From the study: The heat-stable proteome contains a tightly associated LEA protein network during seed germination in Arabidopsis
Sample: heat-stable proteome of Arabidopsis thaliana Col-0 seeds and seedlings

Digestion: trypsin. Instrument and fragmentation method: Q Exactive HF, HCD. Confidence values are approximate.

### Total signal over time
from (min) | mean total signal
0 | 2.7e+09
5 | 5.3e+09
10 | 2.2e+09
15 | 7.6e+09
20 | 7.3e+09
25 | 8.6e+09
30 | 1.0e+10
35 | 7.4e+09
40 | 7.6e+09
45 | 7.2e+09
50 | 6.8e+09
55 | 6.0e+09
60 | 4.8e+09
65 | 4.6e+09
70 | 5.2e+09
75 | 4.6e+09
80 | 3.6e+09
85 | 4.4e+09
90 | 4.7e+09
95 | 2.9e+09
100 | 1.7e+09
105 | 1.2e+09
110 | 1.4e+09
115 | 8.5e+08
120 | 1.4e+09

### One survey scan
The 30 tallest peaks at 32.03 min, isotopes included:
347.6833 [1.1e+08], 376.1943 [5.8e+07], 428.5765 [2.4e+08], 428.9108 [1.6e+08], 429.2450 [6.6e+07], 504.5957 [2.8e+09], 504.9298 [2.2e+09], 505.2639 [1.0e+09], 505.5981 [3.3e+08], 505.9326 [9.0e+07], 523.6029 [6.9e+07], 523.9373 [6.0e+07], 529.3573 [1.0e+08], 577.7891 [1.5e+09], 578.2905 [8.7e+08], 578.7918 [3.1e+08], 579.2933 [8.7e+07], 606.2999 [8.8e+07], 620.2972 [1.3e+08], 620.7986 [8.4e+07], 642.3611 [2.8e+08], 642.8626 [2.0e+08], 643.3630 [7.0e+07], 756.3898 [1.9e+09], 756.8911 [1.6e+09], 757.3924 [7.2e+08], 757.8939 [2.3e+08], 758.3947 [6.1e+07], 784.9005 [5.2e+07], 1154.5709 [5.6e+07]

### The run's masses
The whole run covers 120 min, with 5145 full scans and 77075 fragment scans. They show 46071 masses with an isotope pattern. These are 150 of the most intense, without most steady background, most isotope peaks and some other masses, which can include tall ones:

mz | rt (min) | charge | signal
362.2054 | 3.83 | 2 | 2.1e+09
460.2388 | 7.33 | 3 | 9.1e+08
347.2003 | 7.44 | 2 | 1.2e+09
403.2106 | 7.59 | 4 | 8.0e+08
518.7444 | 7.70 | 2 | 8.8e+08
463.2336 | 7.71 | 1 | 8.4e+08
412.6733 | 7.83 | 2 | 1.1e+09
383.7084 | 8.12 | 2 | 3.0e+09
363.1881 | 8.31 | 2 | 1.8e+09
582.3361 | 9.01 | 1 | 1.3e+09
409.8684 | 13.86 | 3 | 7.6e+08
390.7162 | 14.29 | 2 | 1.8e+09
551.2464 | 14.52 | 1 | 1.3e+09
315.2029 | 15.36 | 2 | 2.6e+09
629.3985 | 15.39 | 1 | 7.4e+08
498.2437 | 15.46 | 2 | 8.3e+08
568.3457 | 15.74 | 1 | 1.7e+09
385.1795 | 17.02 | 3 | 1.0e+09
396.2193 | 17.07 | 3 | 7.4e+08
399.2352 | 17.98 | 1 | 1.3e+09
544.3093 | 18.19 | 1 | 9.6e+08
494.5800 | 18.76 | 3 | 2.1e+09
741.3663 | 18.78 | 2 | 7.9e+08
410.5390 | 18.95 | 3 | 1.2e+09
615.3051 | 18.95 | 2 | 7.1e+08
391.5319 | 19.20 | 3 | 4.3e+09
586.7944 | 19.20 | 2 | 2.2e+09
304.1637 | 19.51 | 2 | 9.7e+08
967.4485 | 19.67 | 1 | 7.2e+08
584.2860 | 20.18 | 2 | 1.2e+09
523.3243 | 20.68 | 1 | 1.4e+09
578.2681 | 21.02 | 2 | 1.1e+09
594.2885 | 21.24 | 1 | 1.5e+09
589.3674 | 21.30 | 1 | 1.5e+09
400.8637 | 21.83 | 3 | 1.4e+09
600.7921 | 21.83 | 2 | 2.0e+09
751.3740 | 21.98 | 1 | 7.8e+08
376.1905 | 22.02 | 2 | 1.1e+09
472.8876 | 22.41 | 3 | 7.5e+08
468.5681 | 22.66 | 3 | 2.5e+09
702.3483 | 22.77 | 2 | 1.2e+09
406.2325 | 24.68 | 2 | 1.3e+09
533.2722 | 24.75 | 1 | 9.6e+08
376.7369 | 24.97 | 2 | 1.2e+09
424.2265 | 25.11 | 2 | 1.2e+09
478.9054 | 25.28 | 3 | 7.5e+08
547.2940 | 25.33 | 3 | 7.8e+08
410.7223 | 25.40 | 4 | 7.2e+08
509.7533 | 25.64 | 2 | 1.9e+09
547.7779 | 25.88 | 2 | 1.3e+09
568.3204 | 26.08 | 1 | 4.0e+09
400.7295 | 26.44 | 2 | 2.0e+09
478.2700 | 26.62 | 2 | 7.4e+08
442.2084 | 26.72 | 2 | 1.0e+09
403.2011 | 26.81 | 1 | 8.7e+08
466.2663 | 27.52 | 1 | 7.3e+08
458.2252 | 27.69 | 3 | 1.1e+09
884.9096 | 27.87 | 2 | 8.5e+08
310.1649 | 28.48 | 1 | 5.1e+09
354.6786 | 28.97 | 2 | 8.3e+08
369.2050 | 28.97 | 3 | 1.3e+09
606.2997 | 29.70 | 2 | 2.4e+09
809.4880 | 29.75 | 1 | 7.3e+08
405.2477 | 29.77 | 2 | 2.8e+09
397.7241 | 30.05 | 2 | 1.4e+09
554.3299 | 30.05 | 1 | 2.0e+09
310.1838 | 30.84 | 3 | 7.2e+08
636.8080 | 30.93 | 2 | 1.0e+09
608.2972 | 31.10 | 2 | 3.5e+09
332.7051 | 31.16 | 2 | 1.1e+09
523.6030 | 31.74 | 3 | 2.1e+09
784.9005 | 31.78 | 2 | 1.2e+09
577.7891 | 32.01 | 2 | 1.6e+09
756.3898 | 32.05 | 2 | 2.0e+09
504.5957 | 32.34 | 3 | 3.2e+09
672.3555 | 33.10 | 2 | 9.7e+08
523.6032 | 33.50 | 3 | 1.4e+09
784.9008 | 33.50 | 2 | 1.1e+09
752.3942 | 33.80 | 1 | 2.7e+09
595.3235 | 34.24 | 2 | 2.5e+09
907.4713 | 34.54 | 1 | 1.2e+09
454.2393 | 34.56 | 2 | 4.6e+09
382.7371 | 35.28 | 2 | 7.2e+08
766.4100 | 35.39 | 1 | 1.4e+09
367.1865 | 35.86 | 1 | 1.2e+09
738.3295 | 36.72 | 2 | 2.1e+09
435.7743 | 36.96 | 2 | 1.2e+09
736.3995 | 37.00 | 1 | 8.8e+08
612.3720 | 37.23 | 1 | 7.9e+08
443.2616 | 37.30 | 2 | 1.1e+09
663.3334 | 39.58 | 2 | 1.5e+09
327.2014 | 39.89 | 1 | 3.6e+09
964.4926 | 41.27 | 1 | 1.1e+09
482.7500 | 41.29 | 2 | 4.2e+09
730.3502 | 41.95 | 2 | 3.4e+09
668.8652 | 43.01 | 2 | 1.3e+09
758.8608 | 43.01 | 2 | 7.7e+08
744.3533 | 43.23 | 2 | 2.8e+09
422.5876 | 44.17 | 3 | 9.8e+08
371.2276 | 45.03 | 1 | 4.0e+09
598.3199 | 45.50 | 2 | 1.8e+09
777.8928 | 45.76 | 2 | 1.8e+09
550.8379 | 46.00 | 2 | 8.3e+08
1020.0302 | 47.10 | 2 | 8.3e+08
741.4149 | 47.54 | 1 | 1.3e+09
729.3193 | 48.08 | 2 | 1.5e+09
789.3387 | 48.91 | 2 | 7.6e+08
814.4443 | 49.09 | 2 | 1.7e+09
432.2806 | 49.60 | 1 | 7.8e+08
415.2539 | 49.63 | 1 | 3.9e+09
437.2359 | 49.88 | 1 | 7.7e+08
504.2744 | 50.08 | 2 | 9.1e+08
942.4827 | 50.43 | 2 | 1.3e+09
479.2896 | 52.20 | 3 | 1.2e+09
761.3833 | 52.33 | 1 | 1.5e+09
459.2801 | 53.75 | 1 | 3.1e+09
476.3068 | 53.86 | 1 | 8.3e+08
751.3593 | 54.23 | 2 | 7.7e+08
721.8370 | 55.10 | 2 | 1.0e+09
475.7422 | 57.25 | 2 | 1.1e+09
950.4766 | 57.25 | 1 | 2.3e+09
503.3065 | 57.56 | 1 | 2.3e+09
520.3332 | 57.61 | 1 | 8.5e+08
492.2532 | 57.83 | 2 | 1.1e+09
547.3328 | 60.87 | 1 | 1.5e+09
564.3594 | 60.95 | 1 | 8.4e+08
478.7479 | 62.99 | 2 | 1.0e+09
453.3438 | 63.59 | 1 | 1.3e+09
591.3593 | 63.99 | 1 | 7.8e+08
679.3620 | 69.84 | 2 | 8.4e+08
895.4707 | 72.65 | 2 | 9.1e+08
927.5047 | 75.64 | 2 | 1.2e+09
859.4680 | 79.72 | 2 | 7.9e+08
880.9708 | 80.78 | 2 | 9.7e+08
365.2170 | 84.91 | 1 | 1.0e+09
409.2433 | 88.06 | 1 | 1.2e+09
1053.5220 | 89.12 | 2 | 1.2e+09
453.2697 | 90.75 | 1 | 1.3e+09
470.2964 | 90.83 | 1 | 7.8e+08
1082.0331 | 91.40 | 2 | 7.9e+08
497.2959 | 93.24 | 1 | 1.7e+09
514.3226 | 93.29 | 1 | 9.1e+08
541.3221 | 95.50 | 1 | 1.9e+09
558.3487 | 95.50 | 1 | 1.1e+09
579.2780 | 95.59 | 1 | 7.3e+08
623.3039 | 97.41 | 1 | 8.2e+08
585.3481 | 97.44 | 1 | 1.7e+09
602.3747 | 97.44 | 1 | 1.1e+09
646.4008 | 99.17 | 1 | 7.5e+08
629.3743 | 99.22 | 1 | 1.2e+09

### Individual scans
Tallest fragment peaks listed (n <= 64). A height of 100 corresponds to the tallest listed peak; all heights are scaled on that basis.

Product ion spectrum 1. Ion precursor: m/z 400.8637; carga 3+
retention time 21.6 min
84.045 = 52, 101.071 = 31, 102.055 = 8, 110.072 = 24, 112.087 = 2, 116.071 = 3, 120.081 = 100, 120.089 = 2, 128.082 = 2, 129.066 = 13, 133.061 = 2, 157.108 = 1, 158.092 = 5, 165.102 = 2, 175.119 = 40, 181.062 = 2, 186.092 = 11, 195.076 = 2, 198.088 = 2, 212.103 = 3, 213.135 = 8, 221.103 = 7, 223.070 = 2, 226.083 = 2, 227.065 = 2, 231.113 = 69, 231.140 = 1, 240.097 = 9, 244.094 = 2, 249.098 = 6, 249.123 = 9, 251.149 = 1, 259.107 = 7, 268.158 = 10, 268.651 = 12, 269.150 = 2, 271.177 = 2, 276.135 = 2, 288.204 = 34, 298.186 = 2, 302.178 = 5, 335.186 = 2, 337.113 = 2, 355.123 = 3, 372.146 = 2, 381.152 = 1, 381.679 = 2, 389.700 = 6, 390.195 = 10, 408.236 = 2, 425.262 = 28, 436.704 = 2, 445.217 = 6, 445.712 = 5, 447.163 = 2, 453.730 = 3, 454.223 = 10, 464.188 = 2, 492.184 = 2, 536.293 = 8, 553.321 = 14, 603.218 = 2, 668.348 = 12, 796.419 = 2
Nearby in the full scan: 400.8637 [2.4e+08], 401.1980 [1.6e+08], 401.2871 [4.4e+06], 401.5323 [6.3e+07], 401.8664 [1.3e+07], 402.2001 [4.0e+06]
Rank 1: EFQQDQHLR [0.99]
From: 2S seed storage protein 4 (AT2S4, P15460)
Fragment annotation: imm E-H2O = 84.045; imm Q = 101.071; a1 = 102.055; imm H = 110.072; imm R-NH3 = 112.087; imm F = 120.081; y1-H2O = 157.108; y1-NH3 = 158.092; y1 = 175.119; y3++ = 213.135; internal-QD = 244.094; a2 = 249.123; internal-HL = 251.149; b2-H2O = 259.107; y4-NH3++ = 268.651; y2-NH3 = 271.177; internal-FQ = 276.135; y2 = 288.204; internal-DQH = 381.152; y6-H2O++ = 389.700; y6-NH3++ = 390.195; y3-NH3 = 408.236; y3 = 425.262; y7-H2O++ = 453.730; y7-NH3++ = 454.223; y4-NH3 = 536.293; y4 = 553.321; y5 = 668.348

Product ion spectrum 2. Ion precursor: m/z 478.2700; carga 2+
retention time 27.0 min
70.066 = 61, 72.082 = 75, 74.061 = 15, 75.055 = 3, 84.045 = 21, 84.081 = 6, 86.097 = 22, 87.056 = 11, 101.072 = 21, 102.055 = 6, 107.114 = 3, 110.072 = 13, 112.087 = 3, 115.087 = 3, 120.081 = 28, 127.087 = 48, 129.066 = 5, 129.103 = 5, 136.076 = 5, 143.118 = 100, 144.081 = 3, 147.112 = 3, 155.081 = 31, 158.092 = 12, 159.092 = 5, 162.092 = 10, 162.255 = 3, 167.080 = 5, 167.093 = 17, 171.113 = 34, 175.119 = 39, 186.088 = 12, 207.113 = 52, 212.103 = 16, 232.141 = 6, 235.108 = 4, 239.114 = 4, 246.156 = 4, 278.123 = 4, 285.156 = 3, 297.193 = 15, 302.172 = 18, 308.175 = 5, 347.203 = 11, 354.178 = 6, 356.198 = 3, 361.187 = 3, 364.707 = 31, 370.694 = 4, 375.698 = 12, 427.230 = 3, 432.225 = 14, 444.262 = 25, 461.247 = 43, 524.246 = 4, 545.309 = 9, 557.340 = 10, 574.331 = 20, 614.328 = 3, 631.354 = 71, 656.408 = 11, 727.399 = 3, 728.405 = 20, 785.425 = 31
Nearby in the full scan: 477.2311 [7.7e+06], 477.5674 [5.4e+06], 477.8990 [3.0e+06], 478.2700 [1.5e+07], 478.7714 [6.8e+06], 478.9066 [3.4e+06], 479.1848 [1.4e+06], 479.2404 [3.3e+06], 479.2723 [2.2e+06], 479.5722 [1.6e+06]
Rank 1: AVGPGLNTAR [0.99]
From: Non-specific lipid-transfer protein 2 (LTP2, Q9S7I3)
Fragment annotation: imm P = 70.066; imm V = 72.082; imm T = 74.061; imm L/I = 86.097; imm N = 87.056; imm R-NH3 = 112.087; internal-GP-CO = 127.087; a2 = 143.118; internal-GP = 155.081; y1-NH3 = 158.092; b2 = 171.113; y1 = 175.119; internal-GPG = 212.103; y2 = 246.156; internal-GLN = 285.156; y3 = 347.203; y7++ = 364.707; y4 = 461.247; y5 = 574.331; y6-NH3 = 614.328; y6 = 631.354; y7 = 728.405; y8 = 785.425

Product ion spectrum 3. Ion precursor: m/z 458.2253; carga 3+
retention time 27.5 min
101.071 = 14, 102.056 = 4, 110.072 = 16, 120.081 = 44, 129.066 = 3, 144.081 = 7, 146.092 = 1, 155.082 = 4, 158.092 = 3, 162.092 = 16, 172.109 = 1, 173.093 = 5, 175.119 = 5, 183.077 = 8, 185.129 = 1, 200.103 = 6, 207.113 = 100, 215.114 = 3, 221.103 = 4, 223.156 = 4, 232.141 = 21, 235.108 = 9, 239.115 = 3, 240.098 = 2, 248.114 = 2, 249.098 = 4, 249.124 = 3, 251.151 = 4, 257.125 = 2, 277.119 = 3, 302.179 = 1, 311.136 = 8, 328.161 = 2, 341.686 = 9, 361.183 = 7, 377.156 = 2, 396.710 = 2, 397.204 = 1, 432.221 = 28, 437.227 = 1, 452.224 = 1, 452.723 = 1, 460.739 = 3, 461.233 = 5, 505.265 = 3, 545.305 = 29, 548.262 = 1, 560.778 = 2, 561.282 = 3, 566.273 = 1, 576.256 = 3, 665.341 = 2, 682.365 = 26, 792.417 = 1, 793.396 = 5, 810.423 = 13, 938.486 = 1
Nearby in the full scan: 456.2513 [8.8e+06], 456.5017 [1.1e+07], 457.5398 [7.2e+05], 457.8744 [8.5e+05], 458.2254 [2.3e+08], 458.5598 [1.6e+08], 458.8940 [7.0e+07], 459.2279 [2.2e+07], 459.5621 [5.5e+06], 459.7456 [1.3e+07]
Rank 1: SFEAQQHLAEGR [0.99]
From: Em-like protein GEA6 (EM6, Q02973)
Fragment annotation: imm Q = 101.071; imm E = 102.056; imm H = 110.072; imm F = 120.081; y1-NH3 = 158.092; internal-AQ-CO = 172.109; y1 = 175.119; internal-LA = 185.129; internal-AQ = 200.103; a2 = 207.113; y2-NH3 = 215.114; internal-HL-CO = 223.156; y2 = 232.141; b2 = 235.108; internal-FE-CO = 249.124; internal-HL = 251.151; internal-QQ = 257.125; internal-FE = 277.119; internal-AQQ = 328.161; y6++ = 341.686; y3 = 361.183; y7-H2O++ = 396.710; y7-NH3++ = 397.204; y4 = 432.221; precursor-H2O+++ = 452.224; y8-H2O++ = 460.739; y8-NH3++ = 461.233; y9++ = 505.265; y5 = 545.305; y10-H2O++ = 560.778; y6-NH3 = 665.341; y6 = 682.365; y7-H2O = 792.417; y7-NH3 = 793.396; y7 = 810.423; y8 = 938.486

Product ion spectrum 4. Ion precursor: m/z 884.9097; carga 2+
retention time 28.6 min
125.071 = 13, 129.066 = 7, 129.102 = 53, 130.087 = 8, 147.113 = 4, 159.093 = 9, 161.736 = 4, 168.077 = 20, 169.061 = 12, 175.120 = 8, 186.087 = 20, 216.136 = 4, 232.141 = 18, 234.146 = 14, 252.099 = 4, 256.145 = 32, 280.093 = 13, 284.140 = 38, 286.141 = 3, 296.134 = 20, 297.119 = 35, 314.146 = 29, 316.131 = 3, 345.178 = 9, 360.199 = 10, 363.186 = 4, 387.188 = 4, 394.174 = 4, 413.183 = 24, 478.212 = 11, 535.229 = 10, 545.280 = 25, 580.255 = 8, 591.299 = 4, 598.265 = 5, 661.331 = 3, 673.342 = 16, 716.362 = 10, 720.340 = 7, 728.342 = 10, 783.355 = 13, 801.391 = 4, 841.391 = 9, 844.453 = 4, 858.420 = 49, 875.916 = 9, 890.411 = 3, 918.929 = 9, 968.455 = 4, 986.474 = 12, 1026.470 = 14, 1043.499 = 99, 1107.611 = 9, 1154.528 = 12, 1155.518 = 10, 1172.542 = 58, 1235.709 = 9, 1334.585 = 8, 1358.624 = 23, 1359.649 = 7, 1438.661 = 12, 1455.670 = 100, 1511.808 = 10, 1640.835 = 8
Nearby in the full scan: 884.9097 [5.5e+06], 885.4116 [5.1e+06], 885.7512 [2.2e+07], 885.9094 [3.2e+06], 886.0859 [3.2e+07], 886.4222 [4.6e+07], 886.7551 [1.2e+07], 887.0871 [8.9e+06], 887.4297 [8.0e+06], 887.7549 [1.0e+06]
Rank 1: QGQPWEGQGQQGQQGR [0.99]
From: 12S seed storage protein CRC (CRC, Q96318)
Fragment annotation: imm W = 159.093; b2-H2O = 168.077; b2-NH3 = 169.061; y1 = 175.120; b2 = 186.087; y2 = 232.141; internal-PW-CO = 256.145; internal-PW = 284.140; b3-H2O = 296.134; b3-NH3 = 297.119; b3 = 314.146; internal-WE = 316.131; y3 = 360.199; b4-NH3 = 394.174; internal-PWE = 413.183; y5 = 545.280; b5-NH3 = 580.255; internal-PWEGQ = 598.265; y6 = 673.342; y13++ = 728.342; y7 = 801.391; y8-NH3 = 841.391; y8 = 858.420; precursor-H2O++ = 875.916; y9 = 986.474; y10-NH3 = 1026.470; y10 = 1043.499; y11-H2O = 1154.528; y11-NH3 = 1155.518; y11 = 1172.542; y12 = 1358.624; y13-NH3 = 1438.661; y13 = 1455.670

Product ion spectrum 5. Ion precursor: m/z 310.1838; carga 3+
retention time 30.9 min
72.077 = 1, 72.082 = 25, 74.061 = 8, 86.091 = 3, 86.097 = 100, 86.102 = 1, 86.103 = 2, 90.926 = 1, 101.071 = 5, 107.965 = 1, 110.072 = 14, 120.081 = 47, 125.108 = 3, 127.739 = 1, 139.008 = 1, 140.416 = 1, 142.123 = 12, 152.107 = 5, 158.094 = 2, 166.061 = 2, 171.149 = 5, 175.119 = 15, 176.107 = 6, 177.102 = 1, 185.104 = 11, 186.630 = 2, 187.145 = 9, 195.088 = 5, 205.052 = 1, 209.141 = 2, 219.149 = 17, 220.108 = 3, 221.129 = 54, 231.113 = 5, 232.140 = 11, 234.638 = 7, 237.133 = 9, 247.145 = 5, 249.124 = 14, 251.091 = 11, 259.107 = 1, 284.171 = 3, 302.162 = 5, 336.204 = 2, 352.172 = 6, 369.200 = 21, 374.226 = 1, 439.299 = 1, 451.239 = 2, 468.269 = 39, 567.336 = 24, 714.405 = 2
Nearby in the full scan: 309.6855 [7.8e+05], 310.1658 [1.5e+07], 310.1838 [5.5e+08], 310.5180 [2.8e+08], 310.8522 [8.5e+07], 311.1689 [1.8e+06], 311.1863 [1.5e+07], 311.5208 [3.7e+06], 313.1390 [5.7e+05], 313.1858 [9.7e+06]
Rank 1: LTFVVHGR [0.99]
From: 12S seed storage protein CRB (CRB, P15456)
Fragment annotation: imm V = 72.082; imm T = 74.061; imm L/I = 86.097; imm H = 110.072; imm F = 120.081; y1-NH3 = 158.094; y1 = 175.119; y3++ = 185.104; a2 = 187.145; internal-HG = 195.088; internal-VH-CO = 209.141; internal-FV-CO = 219.149; internal-TF-CO = 221.129; internal-TF-H2O = 231.113; y2 = 232.140; y4++ = 234.638; internal-VH = 237.133; internal-FV = 247.145; internal-TF = 249.124; y5++ = 284.171; internal-VVH = 336.204; y3-NH3 = 352.172; y3 = 369.200; y4-NH3 = 451.239; y4 = 468.269; y5 = 567.336; y6 = 714.405

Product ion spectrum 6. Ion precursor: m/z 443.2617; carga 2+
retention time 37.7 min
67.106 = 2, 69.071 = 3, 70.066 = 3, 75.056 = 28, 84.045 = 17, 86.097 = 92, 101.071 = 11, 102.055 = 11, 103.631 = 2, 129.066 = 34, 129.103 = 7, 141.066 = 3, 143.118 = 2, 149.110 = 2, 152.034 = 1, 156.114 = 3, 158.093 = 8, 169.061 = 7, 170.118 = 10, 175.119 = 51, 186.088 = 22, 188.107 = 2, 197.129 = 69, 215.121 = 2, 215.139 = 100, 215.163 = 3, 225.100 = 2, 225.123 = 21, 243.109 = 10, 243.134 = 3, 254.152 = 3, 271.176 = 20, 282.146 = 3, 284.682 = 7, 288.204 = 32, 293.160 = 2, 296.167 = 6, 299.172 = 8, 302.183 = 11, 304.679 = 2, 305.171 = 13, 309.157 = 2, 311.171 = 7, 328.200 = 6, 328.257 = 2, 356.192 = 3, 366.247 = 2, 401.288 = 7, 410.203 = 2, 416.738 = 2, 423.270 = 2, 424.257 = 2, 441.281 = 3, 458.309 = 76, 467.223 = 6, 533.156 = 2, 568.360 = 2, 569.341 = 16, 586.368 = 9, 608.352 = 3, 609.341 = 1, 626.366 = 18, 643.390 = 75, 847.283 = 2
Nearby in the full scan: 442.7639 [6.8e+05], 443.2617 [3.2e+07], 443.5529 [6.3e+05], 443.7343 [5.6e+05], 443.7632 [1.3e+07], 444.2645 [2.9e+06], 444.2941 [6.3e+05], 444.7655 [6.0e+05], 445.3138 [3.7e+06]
Rank 1: EIGQGIIR [0.99]
From: Vicilin-like seed storage protein At3g22640 (PAP85, Q9LUJ7)
Fragment annotation: imm E-H2O = 84.045; imm L/I = 86.097; imm Q = 101.071; a1 = 102.055; y1-NH3 = 158.093; y1 = 175.119; internal-GQ = 186.088; a2 = 215.139; b2-H2O = 225.123; internal-GQG = 243.109; b2 = 243.134; y2-NH3 = 271.176; b3-H2O = 282.146; y2 = 288.204; internal-IGQ = 299.172; internal-IGQG = 356.192; y3 = 401.288; b4-H2O = 410.203; y4-NH3 = 441.281; y4 = 458.309; b5-H2O = 467.223; y5-NH3 = 569.341; y5 = 586.368; y6-NH3 = 626.366; y6 = 643.390

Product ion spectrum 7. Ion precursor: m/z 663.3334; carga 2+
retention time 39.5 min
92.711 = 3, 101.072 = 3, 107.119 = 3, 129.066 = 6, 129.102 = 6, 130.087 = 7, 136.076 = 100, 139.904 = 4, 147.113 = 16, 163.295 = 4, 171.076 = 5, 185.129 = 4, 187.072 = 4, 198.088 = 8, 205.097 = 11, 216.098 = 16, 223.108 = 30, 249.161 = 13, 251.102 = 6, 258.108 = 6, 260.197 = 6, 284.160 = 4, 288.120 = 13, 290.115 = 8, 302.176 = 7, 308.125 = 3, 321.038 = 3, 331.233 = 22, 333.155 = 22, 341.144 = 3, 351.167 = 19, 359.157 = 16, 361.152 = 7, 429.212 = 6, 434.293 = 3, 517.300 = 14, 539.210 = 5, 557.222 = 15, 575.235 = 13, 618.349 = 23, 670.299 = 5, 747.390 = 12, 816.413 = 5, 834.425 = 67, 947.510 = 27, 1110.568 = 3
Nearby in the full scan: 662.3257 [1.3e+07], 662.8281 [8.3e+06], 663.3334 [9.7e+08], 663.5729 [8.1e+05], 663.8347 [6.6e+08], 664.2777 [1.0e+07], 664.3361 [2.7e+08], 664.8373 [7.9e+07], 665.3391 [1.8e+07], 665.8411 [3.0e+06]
Rank 1: AGSYLSETGEAIK [0.99]
From: Late embryogenesis abundant protein 29 (LEA29, Q9LW12)
Fragment annotation: a2 = 101.072; b2 = 129.066; y1-H2O = 129.102; y1-NH3 = 130.087; imm Y = 136.076; y1 = 147.113; internal-AI = 185.129; internal-GE = 187.072; b3-H2O = 198.088; b3 = 216.098; internal-SY-CO = 223.108; internal-SY = 251.102; internal-GEA = 258.108; y2 = 260.197; internal-ETG = 288.120; internal-GSY-H2O = 290.115; internal-GSY = 308.125; y3 = 331.233; internal-TGEA = 359.157; b4-H2O = 361.152; y5 = 517.300; y6 = 618.349; y7 = 747.390; y8-H2O = 816.413; y8 = 834.425; y9 = 947.510; y10 = 1110.568

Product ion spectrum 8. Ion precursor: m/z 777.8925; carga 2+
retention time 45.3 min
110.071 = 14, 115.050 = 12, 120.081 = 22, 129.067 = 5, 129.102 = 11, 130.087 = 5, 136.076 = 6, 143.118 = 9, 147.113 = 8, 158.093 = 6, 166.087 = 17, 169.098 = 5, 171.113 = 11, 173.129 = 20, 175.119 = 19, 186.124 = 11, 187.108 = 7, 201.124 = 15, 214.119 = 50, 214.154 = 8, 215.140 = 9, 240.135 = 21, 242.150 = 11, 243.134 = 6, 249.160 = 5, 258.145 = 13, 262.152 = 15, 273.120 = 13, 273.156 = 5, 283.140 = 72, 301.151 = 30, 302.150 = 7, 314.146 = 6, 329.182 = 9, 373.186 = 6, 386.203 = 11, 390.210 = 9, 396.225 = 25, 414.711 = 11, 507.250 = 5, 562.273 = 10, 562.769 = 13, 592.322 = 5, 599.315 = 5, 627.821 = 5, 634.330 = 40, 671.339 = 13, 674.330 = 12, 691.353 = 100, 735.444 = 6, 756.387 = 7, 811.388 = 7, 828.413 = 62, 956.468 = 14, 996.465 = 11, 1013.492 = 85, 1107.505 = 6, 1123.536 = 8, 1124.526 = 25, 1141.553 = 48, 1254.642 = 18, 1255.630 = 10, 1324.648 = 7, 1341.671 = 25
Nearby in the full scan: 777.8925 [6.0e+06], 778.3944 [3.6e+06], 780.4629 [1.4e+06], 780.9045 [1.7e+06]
Rank 1: (carb)-AVSLQGQHGPFQSR [0.90]
From: 2S seed storage protein 2 (AT2S2, P15458) (or a close relative)
Fragment annotation: imm H = 110.071; b1 = 115.050; imm F = 120.081; y1-NH3 = 158.093; internal-VS-H2O = 169.098; internal-SL-CO = 173.129; y1 = 175.119; a2 = 186.124; internal-VS = 187.108; internal-SL = 201.124; b2 = 214.119; internal-LQ-CO = 214.154; internal-LQ = 242.150; y2 = 262.152; a3 = 273.156; b3-H2O = 283.140; b3 = 301.151; internal-GPF = 302.150; internal-QGQ = 314.146; internal-SLQ = 329.182; y3-NH3 = 373.186; internal-SLQG = 386.203; y3 = 390.210; b4-H2O = 396.225; y7++ = 414.711; y9++ = 507.250; y10-H2O++ = 562.273; y10-NH3++ = 562.769; b6 = 599.315; y11++ = 627.821; y5 = 634.330; y12++ = 671.339; y6-NH3 = 674.330; y6 = 691.353; y7-NH3 = 811.388; y7 = 828.413; y8 = 956.468; y9-NH3 = 996.465; y9 = 1013.492; y10-H2O = 1123.536; y10-NH3 = 1124.526; y10 = 1141.553; y11 = 1254.642; y12-NH3 = 1324.648; y12 = 1341.671

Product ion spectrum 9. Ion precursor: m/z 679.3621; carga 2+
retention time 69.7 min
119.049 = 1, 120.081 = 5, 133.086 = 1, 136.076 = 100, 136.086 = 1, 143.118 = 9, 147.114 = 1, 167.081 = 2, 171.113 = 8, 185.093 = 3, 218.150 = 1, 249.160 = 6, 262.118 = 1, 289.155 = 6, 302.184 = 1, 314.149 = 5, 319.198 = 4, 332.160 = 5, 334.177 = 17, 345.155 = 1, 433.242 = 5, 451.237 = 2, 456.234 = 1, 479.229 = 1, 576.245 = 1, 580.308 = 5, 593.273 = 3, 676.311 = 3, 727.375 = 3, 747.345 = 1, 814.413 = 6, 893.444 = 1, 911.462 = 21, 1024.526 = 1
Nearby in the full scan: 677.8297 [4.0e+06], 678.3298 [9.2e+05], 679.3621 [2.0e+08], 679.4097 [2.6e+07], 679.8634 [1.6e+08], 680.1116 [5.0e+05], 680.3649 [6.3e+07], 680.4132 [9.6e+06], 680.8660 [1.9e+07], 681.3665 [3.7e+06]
Rank 1: GLYLPSFFNTAK [0.99]
From: 12S seed storage protein CRA1 (CRA1, P15455)
Fragment annotation: imm F = 120.081; imm Y = 136.076; a2 = 143.118; y1 = 147.114; internal-PS-H2O = 167.081; b2 = 171.113; internal-PS = 185.093; y2 = 218.150; internal-FN = 262.118; internal-PSF-H2O = 314.149; y3 = 319.198; internal-PSF = 332.160; b3 = 334.177; y4 = 433.242; y8++ = 456.234; internal-PSFF = 479.229; y5 = 580.308; internal-PSFFN = 593.273; y6 = 727.375; y7 = 814.413; y8-H2O = 893.444; y8 = 911.462

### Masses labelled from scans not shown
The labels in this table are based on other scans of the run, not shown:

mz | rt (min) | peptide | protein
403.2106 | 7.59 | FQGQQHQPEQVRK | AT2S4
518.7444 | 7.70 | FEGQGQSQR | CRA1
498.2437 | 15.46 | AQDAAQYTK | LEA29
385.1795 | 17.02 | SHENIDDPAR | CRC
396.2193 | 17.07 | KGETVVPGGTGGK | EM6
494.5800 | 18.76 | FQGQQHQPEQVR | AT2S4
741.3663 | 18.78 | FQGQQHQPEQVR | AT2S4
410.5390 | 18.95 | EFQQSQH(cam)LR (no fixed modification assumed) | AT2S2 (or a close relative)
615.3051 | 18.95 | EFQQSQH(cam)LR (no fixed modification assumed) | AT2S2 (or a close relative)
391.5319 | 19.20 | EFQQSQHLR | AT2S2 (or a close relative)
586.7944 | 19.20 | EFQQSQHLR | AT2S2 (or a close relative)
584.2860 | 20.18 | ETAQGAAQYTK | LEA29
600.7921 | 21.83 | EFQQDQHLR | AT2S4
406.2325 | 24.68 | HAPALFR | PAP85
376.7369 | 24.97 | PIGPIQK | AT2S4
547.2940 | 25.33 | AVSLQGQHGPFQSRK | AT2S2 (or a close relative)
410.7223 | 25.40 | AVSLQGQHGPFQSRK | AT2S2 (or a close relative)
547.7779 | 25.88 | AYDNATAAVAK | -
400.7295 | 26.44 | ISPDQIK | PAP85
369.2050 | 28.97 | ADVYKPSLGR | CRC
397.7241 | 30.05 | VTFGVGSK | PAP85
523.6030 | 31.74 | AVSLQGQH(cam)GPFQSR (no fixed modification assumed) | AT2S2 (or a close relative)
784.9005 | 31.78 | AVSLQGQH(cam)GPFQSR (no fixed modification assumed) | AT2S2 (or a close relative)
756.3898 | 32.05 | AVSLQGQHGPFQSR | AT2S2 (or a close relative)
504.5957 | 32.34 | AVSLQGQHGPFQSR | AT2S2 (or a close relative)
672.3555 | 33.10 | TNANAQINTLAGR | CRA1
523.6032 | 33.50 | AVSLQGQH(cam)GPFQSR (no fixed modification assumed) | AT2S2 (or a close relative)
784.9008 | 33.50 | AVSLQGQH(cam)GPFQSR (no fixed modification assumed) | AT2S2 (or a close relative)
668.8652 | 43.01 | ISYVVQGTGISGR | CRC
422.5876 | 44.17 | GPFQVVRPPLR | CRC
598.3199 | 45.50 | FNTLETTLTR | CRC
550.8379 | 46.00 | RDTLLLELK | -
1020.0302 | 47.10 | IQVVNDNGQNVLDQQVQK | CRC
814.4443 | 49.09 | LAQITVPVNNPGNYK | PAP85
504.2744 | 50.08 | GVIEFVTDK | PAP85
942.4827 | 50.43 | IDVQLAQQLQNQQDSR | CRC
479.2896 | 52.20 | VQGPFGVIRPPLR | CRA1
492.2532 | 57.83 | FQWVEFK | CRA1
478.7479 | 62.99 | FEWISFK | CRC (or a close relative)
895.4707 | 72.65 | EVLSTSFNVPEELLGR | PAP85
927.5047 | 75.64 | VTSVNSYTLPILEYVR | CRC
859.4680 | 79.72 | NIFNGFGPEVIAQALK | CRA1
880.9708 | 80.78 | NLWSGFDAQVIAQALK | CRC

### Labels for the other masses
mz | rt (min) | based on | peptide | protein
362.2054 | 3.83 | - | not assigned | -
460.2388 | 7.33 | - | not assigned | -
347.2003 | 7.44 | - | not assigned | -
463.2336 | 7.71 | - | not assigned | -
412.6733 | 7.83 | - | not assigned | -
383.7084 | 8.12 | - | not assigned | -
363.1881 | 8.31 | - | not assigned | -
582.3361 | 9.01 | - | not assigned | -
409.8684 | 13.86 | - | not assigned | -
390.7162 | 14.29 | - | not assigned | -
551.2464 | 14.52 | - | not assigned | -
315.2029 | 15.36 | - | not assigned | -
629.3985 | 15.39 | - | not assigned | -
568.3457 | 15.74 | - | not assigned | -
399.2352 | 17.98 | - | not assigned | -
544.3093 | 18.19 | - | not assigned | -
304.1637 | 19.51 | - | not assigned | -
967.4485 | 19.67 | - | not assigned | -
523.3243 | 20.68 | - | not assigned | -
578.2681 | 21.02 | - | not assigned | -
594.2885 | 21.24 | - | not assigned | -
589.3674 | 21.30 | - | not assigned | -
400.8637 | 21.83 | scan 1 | EFQQDQHLR | AT2S4
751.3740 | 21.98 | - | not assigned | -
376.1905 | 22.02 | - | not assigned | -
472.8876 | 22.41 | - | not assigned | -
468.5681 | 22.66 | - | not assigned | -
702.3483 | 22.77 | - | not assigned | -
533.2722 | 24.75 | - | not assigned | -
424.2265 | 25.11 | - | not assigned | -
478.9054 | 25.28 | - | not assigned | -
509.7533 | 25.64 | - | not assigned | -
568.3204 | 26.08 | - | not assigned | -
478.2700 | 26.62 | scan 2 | AVGPGLNTAR | LTP2
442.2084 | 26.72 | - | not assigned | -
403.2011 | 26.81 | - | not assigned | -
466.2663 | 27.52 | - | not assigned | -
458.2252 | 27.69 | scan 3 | SFEAQQHLAEGR | EM6
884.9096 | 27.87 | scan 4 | QGQPWEGQGQQGQQGR | CRC
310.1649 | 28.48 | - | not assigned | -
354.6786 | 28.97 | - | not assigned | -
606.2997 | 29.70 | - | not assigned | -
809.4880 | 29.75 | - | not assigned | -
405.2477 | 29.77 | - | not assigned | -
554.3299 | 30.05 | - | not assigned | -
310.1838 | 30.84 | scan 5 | LTFVVHGR | CRB
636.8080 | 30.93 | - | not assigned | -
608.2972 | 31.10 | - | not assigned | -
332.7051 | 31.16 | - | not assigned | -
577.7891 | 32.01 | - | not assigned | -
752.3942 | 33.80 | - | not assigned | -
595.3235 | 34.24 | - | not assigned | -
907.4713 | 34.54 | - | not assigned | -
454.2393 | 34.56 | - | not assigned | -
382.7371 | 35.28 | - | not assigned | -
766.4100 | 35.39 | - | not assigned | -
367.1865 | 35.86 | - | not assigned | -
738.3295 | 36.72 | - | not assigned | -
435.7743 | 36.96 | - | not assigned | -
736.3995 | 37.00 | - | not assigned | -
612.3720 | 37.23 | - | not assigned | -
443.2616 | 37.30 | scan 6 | EIGQGIIR | PAP85
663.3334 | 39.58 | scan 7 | AGSYLSETGEAIK | LEA29
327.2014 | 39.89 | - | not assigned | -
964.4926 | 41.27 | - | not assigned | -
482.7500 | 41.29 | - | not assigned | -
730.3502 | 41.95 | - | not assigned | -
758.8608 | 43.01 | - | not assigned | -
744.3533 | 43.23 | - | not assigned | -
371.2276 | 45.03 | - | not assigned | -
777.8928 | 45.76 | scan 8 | (carb)-AVSLQGQHGPFQSR | AT2S2 (or a close relative)
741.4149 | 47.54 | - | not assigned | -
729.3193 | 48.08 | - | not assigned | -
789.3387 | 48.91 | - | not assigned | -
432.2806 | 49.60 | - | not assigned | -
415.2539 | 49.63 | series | likely a PEG-type polymer or detergent, one of a series with steps of C2H4O | -
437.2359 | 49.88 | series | likely a PEG-type polymer or detergent, one of a series with steps of C2H4O | -
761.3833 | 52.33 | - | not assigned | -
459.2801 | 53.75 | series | likely a PEG-type polymer or detergent, one of a series with steps of C2H4O | -
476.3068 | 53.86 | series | likely a PEG-type polymer or detergent, one of a series with steps of C2H4O | -
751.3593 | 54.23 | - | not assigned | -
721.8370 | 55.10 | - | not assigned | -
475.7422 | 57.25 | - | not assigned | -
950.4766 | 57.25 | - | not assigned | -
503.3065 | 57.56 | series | likely a PEG-type polymer or detergent, one of a series with steps of C2H4O | -
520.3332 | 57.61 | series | likely a PEG-type polymer or detergent, one of a series with steps of C2H4O | -
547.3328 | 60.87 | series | likely a PEG-type polymer or detergent, one of a series with steps of C2H4O | -
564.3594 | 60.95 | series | likely a PEG-type polymer or detergent, one of a series with steps of C2H4O | -
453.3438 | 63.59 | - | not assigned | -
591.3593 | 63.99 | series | likely a PEG-type polymer or detergent, one of a series with steps of C2H4O | -
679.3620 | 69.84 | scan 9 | GLYLPSFFNTAK | CRA1
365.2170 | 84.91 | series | likely a PEG-type polymer or detergent, one of a series with steps of C2H4O | -
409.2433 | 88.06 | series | likely a PEG-type polymer or detergent, one of a series with steps of C2H4O | -
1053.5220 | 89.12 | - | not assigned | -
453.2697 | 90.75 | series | likely a PEG-type polymer or detergent, one of a series with steps of C2H4O | -
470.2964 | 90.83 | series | likely a PEG-type polymer or detergent, one of a series with steps of C2H4O | -
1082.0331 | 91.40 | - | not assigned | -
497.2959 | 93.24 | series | likely a PEG-type polymer or detergent, one of a series with steps of C2H4O | -
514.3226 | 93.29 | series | likely a PEG-type polymer or detergent, one of a series with steps of C2H4O | -
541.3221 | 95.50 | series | likely a PEG-type polymer or detergent, one of a series with steps of C2H4O | -
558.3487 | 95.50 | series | likely a PEG-type polymer or detergent, one of a series with steps of C2H4O | -
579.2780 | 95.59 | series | likely a PEG-type polymer or detergent, one of a series with steps of C2H4O | -
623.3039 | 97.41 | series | likely a PEG-type polymer or detergent, one of a series with steps of C2H4O | -
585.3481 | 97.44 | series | likely a PEG-type polymer or detergent, one of a series with steps of C2H4O | -
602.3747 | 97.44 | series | likely a PEG-type polymer or detergent, one of a series with steps of C2H4O | -
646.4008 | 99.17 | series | likely a PEG-type polymer or detergent, one of a series with steps of C2H4O | -
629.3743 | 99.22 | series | likely a PEG-type polymer or detergent, one of a series with steps of C2H4O | -

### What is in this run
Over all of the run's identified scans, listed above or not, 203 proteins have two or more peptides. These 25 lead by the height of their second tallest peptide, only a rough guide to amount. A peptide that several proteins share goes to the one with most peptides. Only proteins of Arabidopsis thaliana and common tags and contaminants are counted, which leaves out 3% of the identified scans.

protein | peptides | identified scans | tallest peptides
2S seed storage protein 2 (AT2S2, P15458) (or a close relative) | 16 | 133 | 4.3e+09 3.2e+09 7.8e+08
2S seed storage protein 4 (AT2S4, P15460) | 5 | 38 | 2.1e+09 2.0e+09 1.2e+09
Vicilin-like seed storage protein At3g22640 (PAP85, Q9LUJ7) | 63 | 281 | 2.0e+09 1.7e+09 1.4e+09
12S seed storage protein CRC (CRC, Q96318) | 82 | 452 | 1.8e+09 1.3e+09 1.3e+09
Late embryogenesis abundant protein 29 (LEA29, Q9LW12) | 23 | 109 | 1.5e+09 1.2e+09 8.3e+08
12S seed storage protein CRA1 (CRA1, P15455) | 67 | 268 | 1.2e+09 1.1e+09 9.7e+08
Em-like protein GEA6 (EM6, Q02973) | 11 | 43 | 1.1e+09 7.4e+08 3.3e+08
12S seed storage protein CRB (CRB, P15456) | 36 | 178 | 7.2e+08 6.7e+08 5.1e+08
hypothetical protein (AT9943_LOCUS9247, A0A7G2EGW6) | 53 | 212 | 4.9e+08 4.7e+08 4.6e+08
Trypsin (P00761, Sus scrofa), a common contaminant | 10 | 41 | 5.7e+08 4.7e+08 3.8e+08
Late embryogenesis abundant protein 46 (LEA46, Q9FG31) | 6 | 16 | 6.6e+08 4.5e+08 1.1e+08
AT3g02480/F16B3_11 (ABR, Q9M892) | 7 | 33 | 5.3e+08 3.6e+08 3.5e+08
Late embryogenesis abundant protein (LEA) family protein (At3g17520, F4J573) | 25 | 96 | 3.3e+08 3.2e+08 2.6e+08
Em-like protein GEA1 (EM1, Q07187) | 14 | 62 | 4.5e+08 3.1e+08 1.7e+08
Late embryogenesis abundant protein 7 (LEA7, Q96270) | 10 | 53 | 5.8e+08 2.4e+08 1.8e+08
Late embryogenesis abundant protein At3g53040 (At3g53040, Q9LF88) | 30 | 81 | 2.4e+08 2.3e+08 1.5e+08
Ubiquitin-NEDD8-like protein RUB2 (RUB2, Q8RUC6) (or a close relative) | 9 | 47 | 2.4e+08 2.3e+08 5.3e+07
Nitrogen regulatory protein P-II homolog (GLB1, Q9ZST4) | 12 | 44 | 2.5e+08 2.2e+08 1.4e+08
Probable dehydrin LEA (LEA, Q96261) | 3 | 9 | 2.8e+08 2.2e+08 5.0e+06
Late embryogenesis abundant protein 32 (ECP31, Q9LJ95) | 18 | 77 | 2.5e+08 2.1e+08 2.0e+08
Superoxide dismutase [Mn] 2, mitochondrial (MSD2, Q9LYK8) | 11 | 45 | 2.8e+08 2.1e+08 1.5e+08
1-Cys peroxiredoxin PER1 (PER1, O04005) | 17 | 50 | 5.1e+08 1.7e+08 1.3e+08
hypothetical protein (At2g21820, A0A654EUY9) | 8 | 26 | 2.1e+08 1.5e+08 1.4e+08
Late embryogenesis abundant protein 31 (RAB28, Q9LJ97) | 9 | 27 | 1.5e+08 1.3e+08 5.6e+07
17.4 kDa class I heat shock protein (HSP17.4A, P19036) | 10 | 37 | 1.3e+08 1.2e+08 9.2e+07